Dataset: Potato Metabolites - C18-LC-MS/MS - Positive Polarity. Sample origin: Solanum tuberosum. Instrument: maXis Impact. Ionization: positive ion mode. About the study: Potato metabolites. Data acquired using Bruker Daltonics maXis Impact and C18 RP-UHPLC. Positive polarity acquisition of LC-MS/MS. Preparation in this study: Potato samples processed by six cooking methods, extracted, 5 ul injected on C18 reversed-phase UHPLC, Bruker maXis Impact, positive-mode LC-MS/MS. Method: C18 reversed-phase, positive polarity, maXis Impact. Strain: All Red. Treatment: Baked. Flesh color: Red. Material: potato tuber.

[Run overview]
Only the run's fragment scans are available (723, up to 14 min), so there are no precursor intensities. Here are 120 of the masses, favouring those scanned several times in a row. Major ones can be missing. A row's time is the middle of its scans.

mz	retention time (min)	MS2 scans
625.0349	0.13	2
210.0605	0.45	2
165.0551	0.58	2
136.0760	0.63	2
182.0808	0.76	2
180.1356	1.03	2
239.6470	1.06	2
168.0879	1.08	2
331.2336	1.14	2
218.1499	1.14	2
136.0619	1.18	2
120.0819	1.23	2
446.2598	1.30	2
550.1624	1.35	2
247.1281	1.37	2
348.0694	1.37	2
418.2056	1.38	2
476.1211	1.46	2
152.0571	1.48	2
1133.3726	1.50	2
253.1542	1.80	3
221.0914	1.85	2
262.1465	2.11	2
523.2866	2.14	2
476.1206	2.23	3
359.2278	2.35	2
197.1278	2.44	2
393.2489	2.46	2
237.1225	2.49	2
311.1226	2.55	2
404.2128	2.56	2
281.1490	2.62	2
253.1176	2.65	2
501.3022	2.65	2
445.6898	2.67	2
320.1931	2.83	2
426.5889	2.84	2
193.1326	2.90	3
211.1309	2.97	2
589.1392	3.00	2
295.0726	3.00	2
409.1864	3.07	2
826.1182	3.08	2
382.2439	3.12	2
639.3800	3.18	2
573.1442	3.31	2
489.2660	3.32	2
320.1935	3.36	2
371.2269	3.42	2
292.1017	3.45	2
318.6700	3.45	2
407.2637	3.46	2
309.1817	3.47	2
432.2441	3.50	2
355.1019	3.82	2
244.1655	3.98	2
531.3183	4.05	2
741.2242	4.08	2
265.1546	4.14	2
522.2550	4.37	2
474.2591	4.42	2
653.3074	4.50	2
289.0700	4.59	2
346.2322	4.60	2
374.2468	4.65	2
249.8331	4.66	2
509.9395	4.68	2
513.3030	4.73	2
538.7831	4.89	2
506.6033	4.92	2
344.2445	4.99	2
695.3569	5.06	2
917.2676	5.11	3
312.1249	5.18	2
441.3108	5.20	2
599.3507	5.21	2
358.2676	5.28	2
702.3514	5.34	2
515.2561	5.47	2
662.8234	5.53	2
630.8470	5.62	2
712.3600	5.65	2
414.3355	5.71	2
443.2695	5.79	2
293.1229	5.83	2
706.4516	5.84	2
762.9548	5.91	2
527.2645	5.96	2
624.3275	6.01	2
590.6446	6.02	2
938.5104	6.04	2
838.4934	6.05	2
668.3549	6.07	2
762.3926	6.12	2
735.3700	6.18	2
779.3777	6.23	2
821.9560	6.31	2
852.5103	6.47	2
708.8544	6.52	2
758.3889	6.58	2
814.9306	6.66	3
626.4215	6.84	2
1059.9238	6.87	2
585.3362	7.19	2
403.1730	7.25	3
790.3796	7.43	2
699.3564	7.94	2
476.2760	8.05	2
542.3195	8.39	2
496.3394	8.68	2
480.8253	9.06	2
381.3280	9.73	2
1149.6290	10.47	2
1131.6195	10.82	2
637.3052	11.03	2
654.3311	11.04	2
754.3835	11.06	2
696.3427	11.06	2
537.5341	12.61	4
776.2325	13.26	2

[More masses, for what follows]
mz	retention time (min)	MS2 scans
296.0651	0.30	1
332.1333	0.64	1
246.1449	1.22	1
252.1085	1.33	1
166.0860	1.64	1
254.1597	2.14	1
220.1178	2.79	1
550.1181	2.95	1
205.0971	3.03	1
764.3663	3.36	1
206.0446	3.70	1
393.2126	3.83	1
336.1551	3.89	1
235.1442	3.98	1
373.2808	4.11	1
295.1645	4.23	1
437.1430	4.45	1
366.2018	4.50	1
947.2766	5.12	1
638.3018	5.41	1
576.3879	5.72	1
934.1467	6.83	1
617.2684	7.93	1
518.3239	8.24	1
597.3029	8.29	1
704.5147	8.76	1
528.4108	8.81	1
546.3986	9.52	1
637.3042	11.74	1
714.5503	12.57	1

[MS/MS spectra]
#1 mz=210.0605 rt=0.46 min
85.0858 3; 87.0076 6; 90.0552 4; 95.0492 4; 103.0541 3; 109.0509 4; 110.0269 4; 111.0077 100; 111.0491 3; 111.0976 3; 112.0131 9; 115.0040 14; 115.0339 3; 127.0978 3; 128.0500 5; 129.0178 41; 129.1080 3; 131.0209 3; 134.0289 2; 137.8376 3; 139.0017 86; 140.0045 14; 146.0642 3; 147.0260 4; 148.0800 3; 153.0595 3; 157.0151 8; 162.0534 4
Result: Likely Citric acid, O=C(O)CC(O)(CC(=O)O)C(=O)O (C6H8O7, [M+NH4]+).
Candidates for C6H8O7 [M+NH4]+, with the chance of each: 0.78 Citric acid, O=C(O)CC(O)(CC(=O)O)C(=O)O; 0.22 other

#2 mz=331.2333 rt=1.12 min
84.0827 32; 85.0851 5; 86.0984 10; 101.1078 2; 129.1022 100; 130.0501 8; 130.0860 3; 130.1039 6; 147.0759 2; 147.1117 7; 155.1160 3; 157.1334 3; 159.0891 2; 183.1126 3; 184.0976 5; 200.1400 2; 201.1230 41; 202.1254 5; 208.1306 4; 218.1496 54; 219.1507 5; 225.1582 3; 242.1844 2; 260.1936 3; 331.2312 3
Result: [M+H]+ of C15H30N4O4; a weak lead is Lys-Leu-Ala, CC(C)CC(NC(=O)C(N)CCCCN)C(=O)NC(C)C(=O)O or something close to it.

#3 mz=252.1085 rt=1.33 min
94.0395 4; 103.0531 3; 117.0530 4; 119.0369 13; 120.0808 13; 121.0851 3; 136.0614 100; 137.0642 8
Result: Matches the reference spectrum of Deoxyadenosine. Formula C10H13N5O3, ion [M+H]+, structure Nc1ncnc2c1ncn2C1CC(O)C(CO)O1. Ambiguous: cordycepin (Nc1ncnc2c1ncn2C1OC(CO)CC1O) fits too.

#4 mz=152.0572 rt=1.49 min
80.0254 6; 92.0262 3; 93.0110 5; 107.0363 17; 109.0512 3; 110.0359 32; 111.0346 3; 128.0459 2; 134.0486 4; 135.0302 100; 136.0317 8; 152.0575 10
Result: [M+H]+, C5H5N5O, Nc1nc(=O)c2[nH]cnc2[nH]1, guanine [level 2] The isomer Isoguanine (Nc1nc(=O)[nH]c2nc[nH]c12) fits about as well.

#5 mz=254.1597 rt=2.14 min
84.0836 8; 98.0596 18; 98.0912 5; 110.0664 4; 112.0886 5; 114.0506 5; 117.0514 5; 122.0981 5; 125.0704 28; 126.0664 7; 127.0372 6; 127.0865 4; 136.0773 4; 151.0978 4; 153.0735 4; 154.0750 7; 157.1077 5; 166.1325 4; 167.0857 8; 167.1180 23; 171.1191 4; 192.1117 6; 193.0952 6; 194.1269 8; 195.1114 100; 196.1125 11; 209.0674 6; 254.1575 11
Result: [M+H]+ of C11H19N5O2; a weak lead is Verpacamide A, NC(N)=NCCCC1NC(=O)C2CCCN2C1=O or something close to it.

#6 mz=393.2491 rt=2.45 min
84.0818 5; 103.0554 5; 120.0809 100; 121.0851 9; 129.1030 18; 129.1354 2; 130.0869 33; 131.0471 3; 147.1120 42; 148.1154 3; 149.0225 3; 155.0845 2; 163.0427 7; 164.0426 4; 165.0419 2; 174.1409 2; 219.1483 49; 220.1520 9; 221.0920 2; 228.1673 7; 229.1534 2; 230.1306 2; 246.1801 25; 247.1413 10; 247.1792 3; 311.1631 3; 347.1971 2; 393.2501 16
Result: [M+H]+ of C20H32N4O4; a weak lead is phenylalanylvalyllysine, CC(C)C(NC(=O)C(N)Cc1ccccc1)C(=O)NC(CCCCN)C(=O)O or something close to it.

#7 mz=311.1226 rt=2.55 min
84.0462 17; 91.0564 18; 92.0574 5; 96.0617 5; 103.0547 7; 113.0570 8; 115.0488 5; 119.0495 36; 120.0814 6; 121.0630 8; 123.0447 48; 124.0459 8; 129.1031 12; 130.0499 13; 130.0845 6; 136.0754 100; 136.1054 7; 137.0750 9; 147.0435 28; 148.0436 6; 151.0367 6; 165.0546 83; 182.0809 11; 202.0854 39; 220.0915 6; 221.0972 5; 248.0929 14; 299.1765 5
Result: Level 3: C14H18N2O6 | [M+H]+ | Glutamyltyrosine or isomer | NC(CCC(O)=NC(Cc1ccc(O)cc1)C(=O)O)C(=O)O

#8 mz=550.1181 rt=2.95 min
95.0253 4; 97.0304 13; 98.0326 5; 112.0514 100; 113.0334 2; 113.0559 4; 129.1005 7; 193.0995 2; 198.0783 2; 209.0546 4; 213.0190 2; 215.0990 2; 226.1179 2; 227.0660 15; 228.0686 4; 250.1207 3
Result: [M+H]+ of C18H24N5O13P; a weak lead is Nc1ccn(C2OC(COP(=O)(O)OC3C(O)C(CO)OC3n3ccc(=O)[nH]c3=O)C(O)C2O)c(=O)n1 or something close to it.

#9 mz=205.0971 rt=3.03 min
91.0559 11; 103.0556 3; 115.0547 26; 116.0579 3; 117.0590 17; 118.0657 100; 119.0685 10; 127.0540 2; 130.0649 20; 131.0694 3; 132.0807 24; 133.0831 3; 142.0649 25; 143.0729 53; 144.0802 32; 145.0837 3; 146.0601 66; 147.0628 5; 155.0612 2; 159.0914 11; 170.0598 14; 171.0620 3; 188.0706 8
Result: [M+H]+, C11H12N2O2, c1cccc2c(CC(N)C(=O)O)c[nH]c12, Tryptophan [level 2]

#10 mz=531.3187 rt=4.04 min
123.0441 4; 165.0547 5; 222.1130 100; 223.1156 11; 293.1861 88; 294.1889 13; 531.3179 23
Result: Likely Kukoamine A, O=C(CCc1ccc(O)c(O)c1)NCCCNCCCCNCCCNC(=O)CCc1ccc(O)c(O)c1 (C28H42N4O6, [M+H]+).
Candidates for C28H42N4O6 [M+H]+, with the chance of each: 0.80 Kukoamine A, O=C(CCc1ccc(O)c(O)c1)NCCCNCCCCNCCCNC(=O)CCc1ccc(O)c(O)c1; 0.14 Kukoamine B, NCCCN(CCCCNCCCNC(=O)CCc1ccc(O)c(O)c1)C(=O)CCc1ccc(O)c(O)c1; 0.06 other

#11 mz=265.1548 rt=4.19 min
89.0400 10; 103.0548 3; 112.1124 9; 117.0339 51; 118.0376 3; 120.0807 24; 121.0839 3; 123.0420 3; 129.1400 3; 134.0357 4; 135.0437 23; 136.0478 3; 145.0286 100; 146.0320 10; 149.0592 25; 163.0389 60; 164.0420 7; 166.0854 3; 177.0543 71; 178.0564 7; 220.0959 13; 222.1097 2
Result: Level 3: C14H20N2O3 | [M+H]+ | Feruloylputrescine or isomer | COc1cc(C=CC(=O)NCCCCN)ccc1O

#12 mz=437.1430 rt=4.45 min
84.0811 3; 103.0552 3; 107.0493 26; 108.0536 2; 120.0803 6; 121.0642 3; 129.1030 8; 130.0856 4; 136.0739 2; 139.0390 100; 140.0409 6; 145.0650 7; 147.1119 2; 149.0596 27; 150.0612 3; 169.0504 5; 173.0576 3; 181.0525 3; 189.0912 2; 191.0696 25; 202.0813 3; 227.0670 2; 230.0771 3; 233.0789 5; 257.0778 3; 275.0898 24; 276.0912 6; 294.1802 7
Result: [M+H]+ of C21H24O10; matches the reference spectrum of OCC1OC(Oc2cc(O)c3c(c2)OC(c2ccc(O)cc2)C(O)C3)C(O)C(O)C1O. No standard was run, so an isomer is possible.

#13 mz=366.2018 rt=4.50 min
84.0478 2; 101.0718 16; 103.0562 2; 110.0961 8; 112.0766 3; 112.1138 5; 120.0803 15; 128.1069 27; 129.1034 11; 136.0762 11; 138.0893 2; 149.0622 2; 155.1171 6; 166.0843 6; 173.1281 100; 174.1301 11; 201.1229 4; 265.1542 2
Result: [M+H]+ of C18H27N3O5; a weak lead is Thr-Val-Phe, CC(C)C(NC(=O)C(N)C(C)O)C(=O)NC(Cc1ccccc1)C(=O)O or something close to it.

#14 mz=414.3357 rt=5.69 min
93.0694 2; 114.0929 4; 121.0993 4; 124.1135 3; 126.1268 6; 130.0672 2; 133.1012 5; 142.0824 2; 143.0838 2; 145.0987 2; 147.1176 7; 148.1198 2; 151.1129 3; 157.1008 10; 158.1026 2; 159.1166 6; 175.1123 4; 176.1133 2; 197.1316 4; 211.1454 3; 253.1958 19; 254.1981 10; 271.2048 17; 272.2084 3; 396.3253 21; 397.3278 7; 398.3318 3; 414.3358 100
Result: Formula C27H43NO2, ion [M+H]+. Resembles Solasodine (CC1CCC2(NC1)OC1CC3C4CC=C5CC(O)CCC5(C)C4CCC3(C)C1C2C) but not peak for peak; possibly an isomer.

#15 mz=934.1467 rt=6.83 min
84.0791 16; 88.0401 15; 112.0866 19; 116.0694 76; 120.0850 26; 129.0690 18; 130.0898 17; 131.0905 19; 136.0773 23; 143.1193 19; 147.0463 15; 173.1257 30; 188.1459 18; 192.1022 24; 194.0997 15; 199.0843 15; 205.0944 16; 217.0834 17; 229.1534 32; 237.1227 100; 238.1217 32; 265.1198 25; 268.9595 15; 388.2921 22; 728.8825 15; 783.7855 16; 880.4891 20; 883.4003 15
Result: [M+Na]+ of C27H44N7O20P3S; best candidate, uncertain: 3-Hydroxy-3-methylglutaryl-CoA, CC(O)(CC(=O)O)CC(=O)SCCNC(=O)CCNC(=O)C(O)C(C)(C)COP(=O)(O)OP(=O)(O)OCC1OC(n2cnc3c(N)ncnc32)C(O)C1OP(=O)(O)O.
Candidates for C27H44N7O20P3S [M+Na]+, with the chance of each: 0.56 3-Hydroxy-3-methylglutaryl-CoA, CC(O)(CC(=O)O)CC(=O)SCCNC(=O)CCNC(=O)C(O)C(C)(C)COP(=O)(O)OP(=O)(O)OCC1OC(n2cnc3c(N)ncnc32)C(O)C1OP(=O)(O)O; 0.44 other

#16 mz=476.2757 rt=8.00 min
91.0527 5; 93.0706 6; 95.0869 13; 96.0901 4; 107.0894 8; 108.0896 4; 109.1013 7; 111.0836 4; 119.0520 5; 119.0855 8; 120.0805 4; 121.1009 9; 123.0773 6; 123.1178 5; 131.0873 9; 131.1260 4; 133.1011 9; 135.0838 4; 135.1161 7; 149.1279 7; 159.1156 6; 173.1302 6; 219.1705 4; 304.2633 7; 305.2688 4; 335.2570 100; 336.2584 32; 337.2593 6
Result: [M+H]+ of LPE 18:3, C23H42NO7P (rule-based lipid annotation).

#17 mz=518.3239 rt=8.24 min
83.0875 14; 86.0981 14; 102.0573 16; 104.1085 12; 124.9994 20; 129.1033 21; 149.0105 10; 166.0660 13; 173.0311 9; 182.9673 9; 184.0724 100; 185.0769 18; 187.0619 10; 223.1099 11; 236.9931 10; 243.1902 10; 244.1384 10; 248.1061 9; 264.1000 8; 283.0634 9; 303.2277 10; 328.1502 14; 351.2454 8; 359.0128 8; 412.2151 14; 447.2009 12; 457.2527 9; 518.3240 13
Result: lysophosphatidylcholine; LPC 18:3; C26H48NO7P; [M+H]+.

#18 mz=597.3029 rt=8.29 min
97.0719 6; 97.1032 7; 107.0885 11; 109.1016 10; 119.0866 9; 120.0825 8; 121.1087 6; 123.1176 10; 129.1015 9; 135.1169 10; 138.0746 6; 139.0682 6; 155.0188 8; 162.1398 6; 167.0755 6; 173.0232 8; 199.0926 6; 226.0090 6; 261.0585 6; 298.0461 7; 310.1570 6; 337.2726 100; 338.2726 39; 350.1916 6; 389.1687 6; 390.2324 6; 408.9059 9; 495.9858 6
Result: Likely the lipid LPI 18:2 (C27H49O12P, [M+H]+).

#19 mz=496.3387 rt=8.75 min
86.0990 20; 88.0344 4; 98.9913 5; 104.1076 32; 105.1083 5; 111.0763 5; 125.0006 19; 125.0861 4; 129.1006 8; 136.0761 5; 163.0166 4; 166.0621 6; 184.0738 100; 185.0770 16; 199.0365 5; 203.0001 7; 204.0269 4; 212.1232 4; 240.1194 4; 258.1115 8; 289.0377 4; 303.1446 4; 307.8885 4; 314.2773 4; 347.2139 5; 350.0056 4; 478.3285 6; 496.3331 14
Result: Level 3: LPC 16:0 | C24H50NO7P | [M+H]+.

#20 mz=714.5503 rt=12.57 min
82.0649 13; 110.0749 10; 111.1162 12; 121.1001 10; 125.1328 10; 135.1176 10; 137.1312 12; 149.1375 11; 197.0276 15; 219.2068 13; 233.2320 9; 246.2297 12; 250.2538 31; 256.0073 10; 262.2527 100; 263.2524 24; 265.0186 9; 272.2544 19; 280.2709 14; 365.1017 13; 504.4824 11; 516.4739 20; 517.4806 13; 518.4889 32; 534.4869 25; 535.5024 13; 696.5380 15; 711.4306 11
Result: Likely the lipid HexCer 34:2;O3 (C40H75NO9, [M+H]+).

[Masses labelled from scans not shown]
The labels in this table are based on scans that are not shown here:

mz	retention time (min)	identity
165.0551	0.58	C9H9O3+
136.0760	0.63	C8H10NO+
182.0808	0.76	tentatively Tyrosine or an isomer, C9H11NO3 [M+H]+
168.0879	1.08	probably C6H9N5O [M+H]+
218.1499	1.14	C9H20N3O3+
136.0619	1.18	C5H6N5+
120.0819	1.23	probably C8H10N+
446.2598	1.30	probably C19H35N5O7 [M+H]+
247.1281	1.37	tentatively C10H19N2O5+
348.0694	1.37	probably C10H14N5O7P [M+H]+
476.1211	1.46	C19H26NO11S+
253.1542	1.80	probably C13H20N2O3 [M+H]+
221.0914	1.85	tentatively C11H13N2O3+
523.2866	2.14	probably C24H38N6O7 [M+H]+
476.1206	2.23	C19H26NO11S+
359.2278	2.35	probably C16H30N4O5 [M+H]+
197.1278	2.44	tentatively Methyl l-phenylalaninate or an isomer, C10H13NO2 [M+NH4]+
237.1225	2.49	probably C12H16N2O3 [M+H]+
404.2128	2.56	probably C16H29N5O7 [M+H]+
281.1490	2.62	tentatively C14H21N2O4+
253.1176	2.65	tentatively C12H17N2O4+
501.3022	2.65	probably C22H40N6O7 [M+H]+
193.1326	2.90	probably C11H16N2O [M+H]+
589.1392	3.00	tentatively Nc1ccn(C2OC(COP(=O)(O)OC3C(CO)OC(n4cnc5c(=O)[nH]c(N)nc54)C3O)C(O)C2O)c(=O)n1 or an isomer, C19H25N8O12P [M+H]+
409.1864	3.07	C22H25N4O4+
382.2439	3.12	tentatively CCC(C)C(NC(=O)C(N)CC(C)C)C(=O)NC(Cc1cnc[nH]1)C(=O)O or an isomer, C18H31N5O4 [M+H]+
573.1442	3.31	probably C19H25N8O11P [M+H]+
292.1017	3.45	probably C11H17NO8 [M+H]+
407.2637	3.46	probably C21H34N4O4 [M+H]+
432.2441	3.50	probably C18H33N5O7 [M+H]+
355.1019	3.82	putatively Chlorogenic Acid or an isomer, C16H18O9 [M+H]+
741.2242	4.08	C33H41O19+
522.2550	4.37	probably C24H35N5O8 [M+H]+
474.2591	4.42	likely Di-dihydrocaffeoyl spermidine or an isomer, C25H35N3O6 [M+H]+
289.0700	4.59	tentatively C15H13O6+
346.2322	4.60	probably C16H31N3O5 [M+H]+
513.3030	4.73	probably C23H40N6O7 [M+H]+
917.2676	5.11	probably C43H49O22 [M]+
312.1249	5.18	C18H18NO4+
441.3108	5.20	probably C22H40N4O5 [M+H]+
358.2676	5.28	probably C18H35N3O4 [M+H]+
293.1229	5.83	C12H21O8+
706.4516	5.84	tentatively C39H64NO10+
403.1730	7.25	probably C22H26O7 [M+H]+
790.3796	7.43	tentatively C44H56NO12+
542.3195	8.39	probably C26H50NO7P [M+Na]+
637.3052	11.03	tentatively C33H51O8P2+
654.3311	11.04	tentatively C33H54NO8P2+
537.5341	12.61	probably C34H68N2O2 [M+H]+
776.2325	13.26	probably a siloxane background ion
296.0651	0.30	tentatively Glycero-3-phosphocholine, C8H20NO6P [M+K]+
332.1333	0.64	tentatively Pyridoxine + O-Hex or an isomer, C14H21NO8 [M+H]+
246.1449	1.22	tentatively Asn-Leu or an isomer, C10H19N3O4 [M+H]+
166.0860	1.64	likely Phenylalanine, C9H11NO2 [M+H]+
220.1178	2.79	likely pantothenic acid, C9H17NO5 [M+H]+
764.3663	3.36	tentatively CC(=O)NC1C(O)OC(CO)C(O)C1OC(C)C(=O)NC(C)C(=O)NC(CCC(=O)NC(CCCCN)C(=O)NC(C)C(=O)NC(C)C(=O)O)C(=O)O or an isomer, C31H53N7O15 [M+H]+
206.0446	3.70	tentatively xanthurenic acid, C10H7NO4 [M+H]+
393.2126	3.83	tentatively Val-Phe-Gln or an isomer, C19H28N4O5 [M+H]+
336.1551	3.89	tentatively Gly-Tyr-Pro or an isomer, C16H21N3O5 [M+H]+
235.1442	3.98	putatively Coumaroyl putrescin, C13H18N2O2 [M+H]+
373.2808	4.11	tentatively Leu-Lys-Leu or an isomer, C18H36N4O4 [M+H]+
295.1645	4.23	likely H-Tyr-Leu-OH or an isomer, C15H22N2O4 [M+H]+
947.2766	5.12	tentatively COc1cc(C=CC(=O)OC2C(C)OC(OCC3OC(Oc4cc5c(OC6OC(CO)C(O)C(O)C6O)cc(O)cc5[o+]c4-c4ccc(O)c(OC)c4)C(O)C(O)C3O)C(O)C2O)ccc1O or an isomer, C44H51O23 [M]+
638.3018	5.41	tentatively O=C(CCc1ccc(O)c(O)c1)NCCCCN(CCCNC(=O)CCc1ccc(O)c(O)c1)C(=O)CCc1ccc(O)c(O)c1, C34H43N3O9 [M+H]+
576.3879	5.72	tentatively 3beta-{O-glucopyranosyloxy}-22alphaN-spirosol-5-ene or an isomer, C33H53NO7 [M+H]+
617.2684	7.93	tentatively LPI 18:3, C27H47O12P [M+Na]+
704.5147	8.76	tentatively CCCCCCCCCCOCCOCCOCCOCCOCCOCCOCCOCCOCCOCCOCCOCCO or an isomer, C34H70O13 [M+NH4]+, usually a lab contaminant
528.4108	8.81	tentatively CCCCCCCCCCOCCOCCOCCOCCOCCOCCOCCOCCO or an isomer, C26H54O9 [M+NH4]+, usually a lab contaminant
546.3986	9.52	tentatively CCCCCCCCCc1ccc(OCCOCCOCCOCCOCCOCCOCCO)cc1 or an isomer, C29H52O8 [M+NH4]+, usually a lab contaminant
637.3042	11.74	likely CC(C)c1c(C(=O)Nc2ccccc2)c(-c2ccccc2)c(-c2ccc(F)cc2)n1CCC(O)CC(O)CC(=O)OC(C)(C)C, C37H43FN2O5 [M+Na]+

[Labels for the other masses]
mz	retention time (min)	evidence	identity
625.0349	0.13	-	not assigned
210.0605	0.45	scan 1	likely Citric acid, C6H8O7 [M+NH4]+
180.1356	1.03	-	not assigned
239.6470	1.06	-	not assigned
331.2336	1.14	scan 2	tentatively Lys-Leu-Ala or an isomer, C15H30N4O4 [M+H]+
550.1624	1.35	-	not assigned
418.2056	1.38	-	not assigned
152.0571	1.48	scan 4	putatively guanine or an isomer, C5H5N5O [M+H]+
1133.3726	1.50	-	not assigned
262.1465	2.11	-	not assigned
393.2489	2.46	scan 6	tentatively phenylalanylvalyllysine or an isomer, C20H32N4O4 [M+H]+
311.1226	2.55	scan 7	tentatively Glutamyltyrosine or an isomer, C14H18N2O6 [M+H]+
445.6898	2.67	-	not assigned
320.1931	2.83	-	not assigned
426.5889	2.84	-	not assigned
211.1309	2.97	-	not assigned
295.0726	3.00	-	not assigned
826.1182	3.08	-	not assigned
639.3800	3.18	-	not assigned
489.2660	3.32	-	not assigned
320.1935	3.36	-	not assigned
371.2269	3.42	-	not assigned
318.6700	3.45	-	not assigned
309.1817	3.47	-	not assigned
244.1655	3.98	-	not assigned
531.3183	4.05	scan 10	likely Kukoamine A, C28H42N4O6 [M+H]+
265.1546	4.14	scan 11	tentatively Feruloylputrescine or an isomer, C14H20N2O3 [M+H]+
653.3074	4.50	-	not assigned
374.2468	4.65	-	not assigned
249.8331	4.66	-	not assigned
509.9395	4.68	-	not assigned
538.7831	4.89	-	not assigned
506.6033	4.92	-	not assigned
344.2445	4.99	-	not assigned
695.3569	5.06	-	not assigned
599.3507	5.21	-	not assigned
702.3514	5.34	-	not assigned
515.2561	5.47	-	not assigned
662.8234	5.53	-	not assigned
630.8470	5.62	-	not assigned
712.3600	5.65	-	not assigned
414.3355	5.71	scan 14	tentatively Solasodine or an isomer, C27H43NO2 [M+H]+
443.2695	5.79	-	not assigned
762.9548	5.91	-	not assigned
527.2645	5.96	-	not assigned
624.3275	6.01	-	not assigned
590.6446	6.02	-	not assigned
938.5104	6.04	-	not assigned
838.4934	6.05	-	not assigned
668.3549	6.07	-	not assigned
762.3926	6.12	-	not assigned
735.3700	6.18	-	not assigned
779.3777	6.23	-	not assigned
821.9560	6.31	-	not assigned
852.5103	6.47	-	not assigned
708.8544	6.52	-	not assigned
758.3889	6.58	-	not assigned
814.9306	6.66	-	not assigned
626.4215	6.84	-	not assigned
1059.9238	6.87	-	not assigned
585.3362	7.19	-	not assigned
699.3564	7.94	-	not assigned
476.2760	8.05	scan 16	LPE 18:3, C23H42NO7P [M+H]+
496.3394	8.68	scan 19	LPC 16:0, C24H50NO7P [M+H]+
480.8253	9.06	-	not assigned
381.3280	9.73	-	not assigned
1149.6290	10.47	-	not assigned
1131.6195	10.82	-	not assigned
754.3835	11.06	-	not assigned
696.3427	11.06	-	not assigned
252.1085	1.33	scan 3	putatively Deoxyadenosine or an isomer, C10H13N5O3 [M+H]+
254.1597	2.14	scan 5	tentatively Verpacamide A or an isomer, C11H19N5O2 [M+H]+
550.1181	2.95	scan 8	tentatively Nc1ccn(C2OC(COP(=O)(O)OC3C(O)C(CO)OC3n3ccc(=O)[nH]c3=O)C(O)C2O)c(=O)n1 or an isomer, C18H24N5O13P [M+H]+
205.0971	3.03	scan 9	putatively Tryptophan, C11H12N2O2 [M+H]+
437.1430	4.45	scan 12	putatively OCC1OC(Oc2cc(O)c3c(c2)OC(c2ccc(O)cc2)C(O)C3)C(O)C(O)C1O or an isomer, C21H24O10 [M+H]+
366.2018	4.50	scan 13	tentatively Thr-Val-Phe or an isomer, C18H27N3O5 [M+H]+
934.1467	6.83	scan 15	tentatively 3-Hydroxy-3-methylglutaryl-CoA, C27H44N7O20P3S [M+Na]+
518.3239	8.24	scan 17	LPC 18:3, C26H48NO7P [M+H]+
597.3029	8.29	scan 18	likely LPI 18:2, C27H49O12P [M+H]+
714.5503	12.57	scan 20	likely HexCer 34:2;O3, C40H75NO9 [M+H]+

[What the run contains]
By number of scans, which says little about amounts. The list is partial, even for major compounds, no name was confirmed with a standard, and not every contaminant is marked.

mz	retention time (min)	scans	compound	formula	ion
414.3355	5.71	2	tentatively Solasodine or an isomer	C27H43NO2	[M+H]+
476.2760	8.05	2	LPE 18:3	C23H42NO7P	[M+H]+
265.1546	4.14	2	tentatively Feruloylputrescine or an isomer	C14H20N2O3	[M+H]+
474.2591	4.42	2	likely Di-dihydrocaffeoyl spermidine or an isomer	C25H35N3O6	[M+H]+
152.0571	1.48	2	putatively guanine or an isomer	C5H5N5O	[M+H]+
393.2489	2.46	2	tentatively phenylalanylvalyllysine or an isomer	C20H32N4O4	[M+H]+
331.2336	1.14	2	tentatively Lys-Leu-Ala or an isomer	C15H30N4O4	[M+H]+
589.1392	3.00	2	tentatively Nc1ccn(C2OC(COP(=O)(O)OC3C(CO)OC(n4cnc5c(=O)[nH]c(N)nc54)C3O)C(O)C2O)c(=O)n1 or an isomer	C19H25N8O12P	[M+H]+
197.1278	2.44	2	tentatively Methyl l-phenylalaninate or an isomer	C10H13NO2	[M+NH4]+
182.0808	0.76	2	tentatively Tyrosine or an isomer	C9H11NO3	[M+H]+
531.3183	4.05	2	likely Kukoamine A	C28H42N4O6	[M+H]+
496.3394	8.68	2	LPC 16:0	C24H50NO7P	[M+H]+
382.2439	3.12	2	tentatively CCC(C)C(NC(=O)C(N)CC(C)C)C(=O)NC(Cc1cnc[nH]1)C(=O)O or an isomer	C18H31N5O4	[M+H]+
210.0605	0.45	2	likely Citric acid	C6H8O7	[M+NH4]+
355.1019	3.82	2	putatively Chlorogenic Acid or an isomer	C16H18O9	[M+H]+
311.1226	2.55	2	tentatively Glutamyltyrosine or an isomer	C14H18N2O6	[M+H]+
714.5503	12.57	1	likely HexCer 34:2;O3	C40H75NO9	[M+H]+
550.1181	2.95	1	tentatively Nc1ccn(C2OC(COP(=O)(O)OC3C(O)C(CO)OC3n3ccc(=O)[nH]c3=O)C(O)C2O)c(=O)n1 or an isomer	C18H24N5O13P	[M+H]+
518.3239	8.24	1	LPC 18:3	C26H48NO7P	[M+H]+
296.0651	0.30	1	tentatively Glycero-3-phosphocholine	C8H20NO6P	[M+K]+
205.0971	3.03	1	putatively Tryptophan	C11H12N2O2	[M+H]+
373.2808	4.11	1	tentatively Leu-Lys-Leu or an isomer	C18H36N4O4	[M+H]+
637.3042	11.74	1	likely CC(C)c1c(C(=O)Nc2ccccc2)c(-c2ccccc2)c(-c2ccc(F)cc2)n1CCC(O)CC(O)CC(=O)OC(C)(C)C	C37H43FN2O5	[M+Na]+
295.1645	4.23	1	likely H-Tyr-Leu-OH or an isomer	C15H22N2O4	[M+H]+
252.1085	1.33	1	putatively Deoxyadenosine or an isomer	C10H13N5O3	[M+H]+
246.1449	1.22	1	tentatively Asn-Leu or an isomer	C10H19N3O4	[M+H]+
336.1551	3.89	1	tentatively Gly-Tyr-Pro or an isomer	C16H21N3O5	[M+H]+
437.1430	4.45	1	putatively OCC1OC(Oc2cc(O)c3c(c2)OC(c2ccc(O)cc2)C(O)C3)C(O)C(O)C1O or an isomer	C21H24O10	[M+H]+
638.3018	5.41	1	tentatively O=C(CCc1ccc(O)c(O)c1)NCCCCN(CCCNC(=O)CCc1ccc(O)c(O)c1)C(=O)CCc1ccc(O)c(O)c1	C34H43N3O9	[M+H]+
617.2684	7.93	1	tentatively LPI 18:3	C27H47O12P	[M+Na]+
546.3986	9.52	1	tentatively CCCCCCCCCc1ccc(OCCOCCOCCOCCOCCOCCOCCO)cc1 or an isomer, usually a lab contaminant	C29H52O8	[M+NH4]+
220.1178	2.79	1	likely pantothenic acid	C9H17NO5	[M+H]+
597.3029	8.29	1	likely LPI 18:2	C27H49O12P	[M+H]+
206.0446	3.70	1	tentatively xanthurenic acid	C10H7NO4	[M+H]+
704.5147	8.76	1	tentatively CCCCCCCCCCOCCOCCOCCOCCOCCOCCOCCOCCOCCOCCOCCOCCO or an isomer, usually a lab contaminant	C34H70O13	[M+NH4]+
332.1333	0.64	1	tentatively Pyridoxine + O-Hex or an isomer	C14H21NO8	[M+H]+
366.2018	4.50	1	tentatively Thr-Val-Phe or an isomer	C18H27N3O5	[M+H]+
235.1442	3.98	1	putatively Coumaroyl putrescin	C13H18N2O2	[M+H]+
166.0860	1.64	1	likely Phenylalanine	C9H11NO2	[M+H]+
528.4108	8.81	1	tentatively CCCCCCCCCCOCCOCCOCCOCCOCCOCCOCCOCCO or an isomer, usually a lab contaminant	C26H54O9	[M+NH4]+
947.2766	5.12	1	tentatively COc1cc(C=CC(=O)OC2C(C)OC(OCC3OC(Oc4cc5c(OC6OC(CO)C(O)C(O)C6O)cc(O)cc5[o+]c4-c4ccc(O)c(OC)c4)C(O)C(O)C3O)C(O)C2O)ccc1O or an isomer	C44H51O23	[M]+
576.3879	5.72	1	tentatively 3beta-{O-glucopyranosyloxy}-22alphaN-spirosol-5-ene or an isomer	C33H53NO7	[M+H]+
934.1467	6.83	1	tentatively 3-Hydroxy-3-methylglutaryl-CoA	C27H44N7O20P3S	[M+Na]+
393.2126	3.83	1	tentatively Val-Phe-Gln or an isomer	C19H28N4O5	[M+H]+
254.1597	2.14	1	tentatively Verpacamide A or an isomer	C11H19N5O2	[M+H]+
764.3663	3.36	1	tentatively CC(=O)NC1C(O)OC(CO)C(O)C1OC(C)C(=O)NC(C)C(=O)NC(CCC(=O)NC(CCCCN)C(=O)NC(C)C(=O)NC(C)C(=O)O)C(=O)O or an isomer	C31H53N7O15	[M+H]+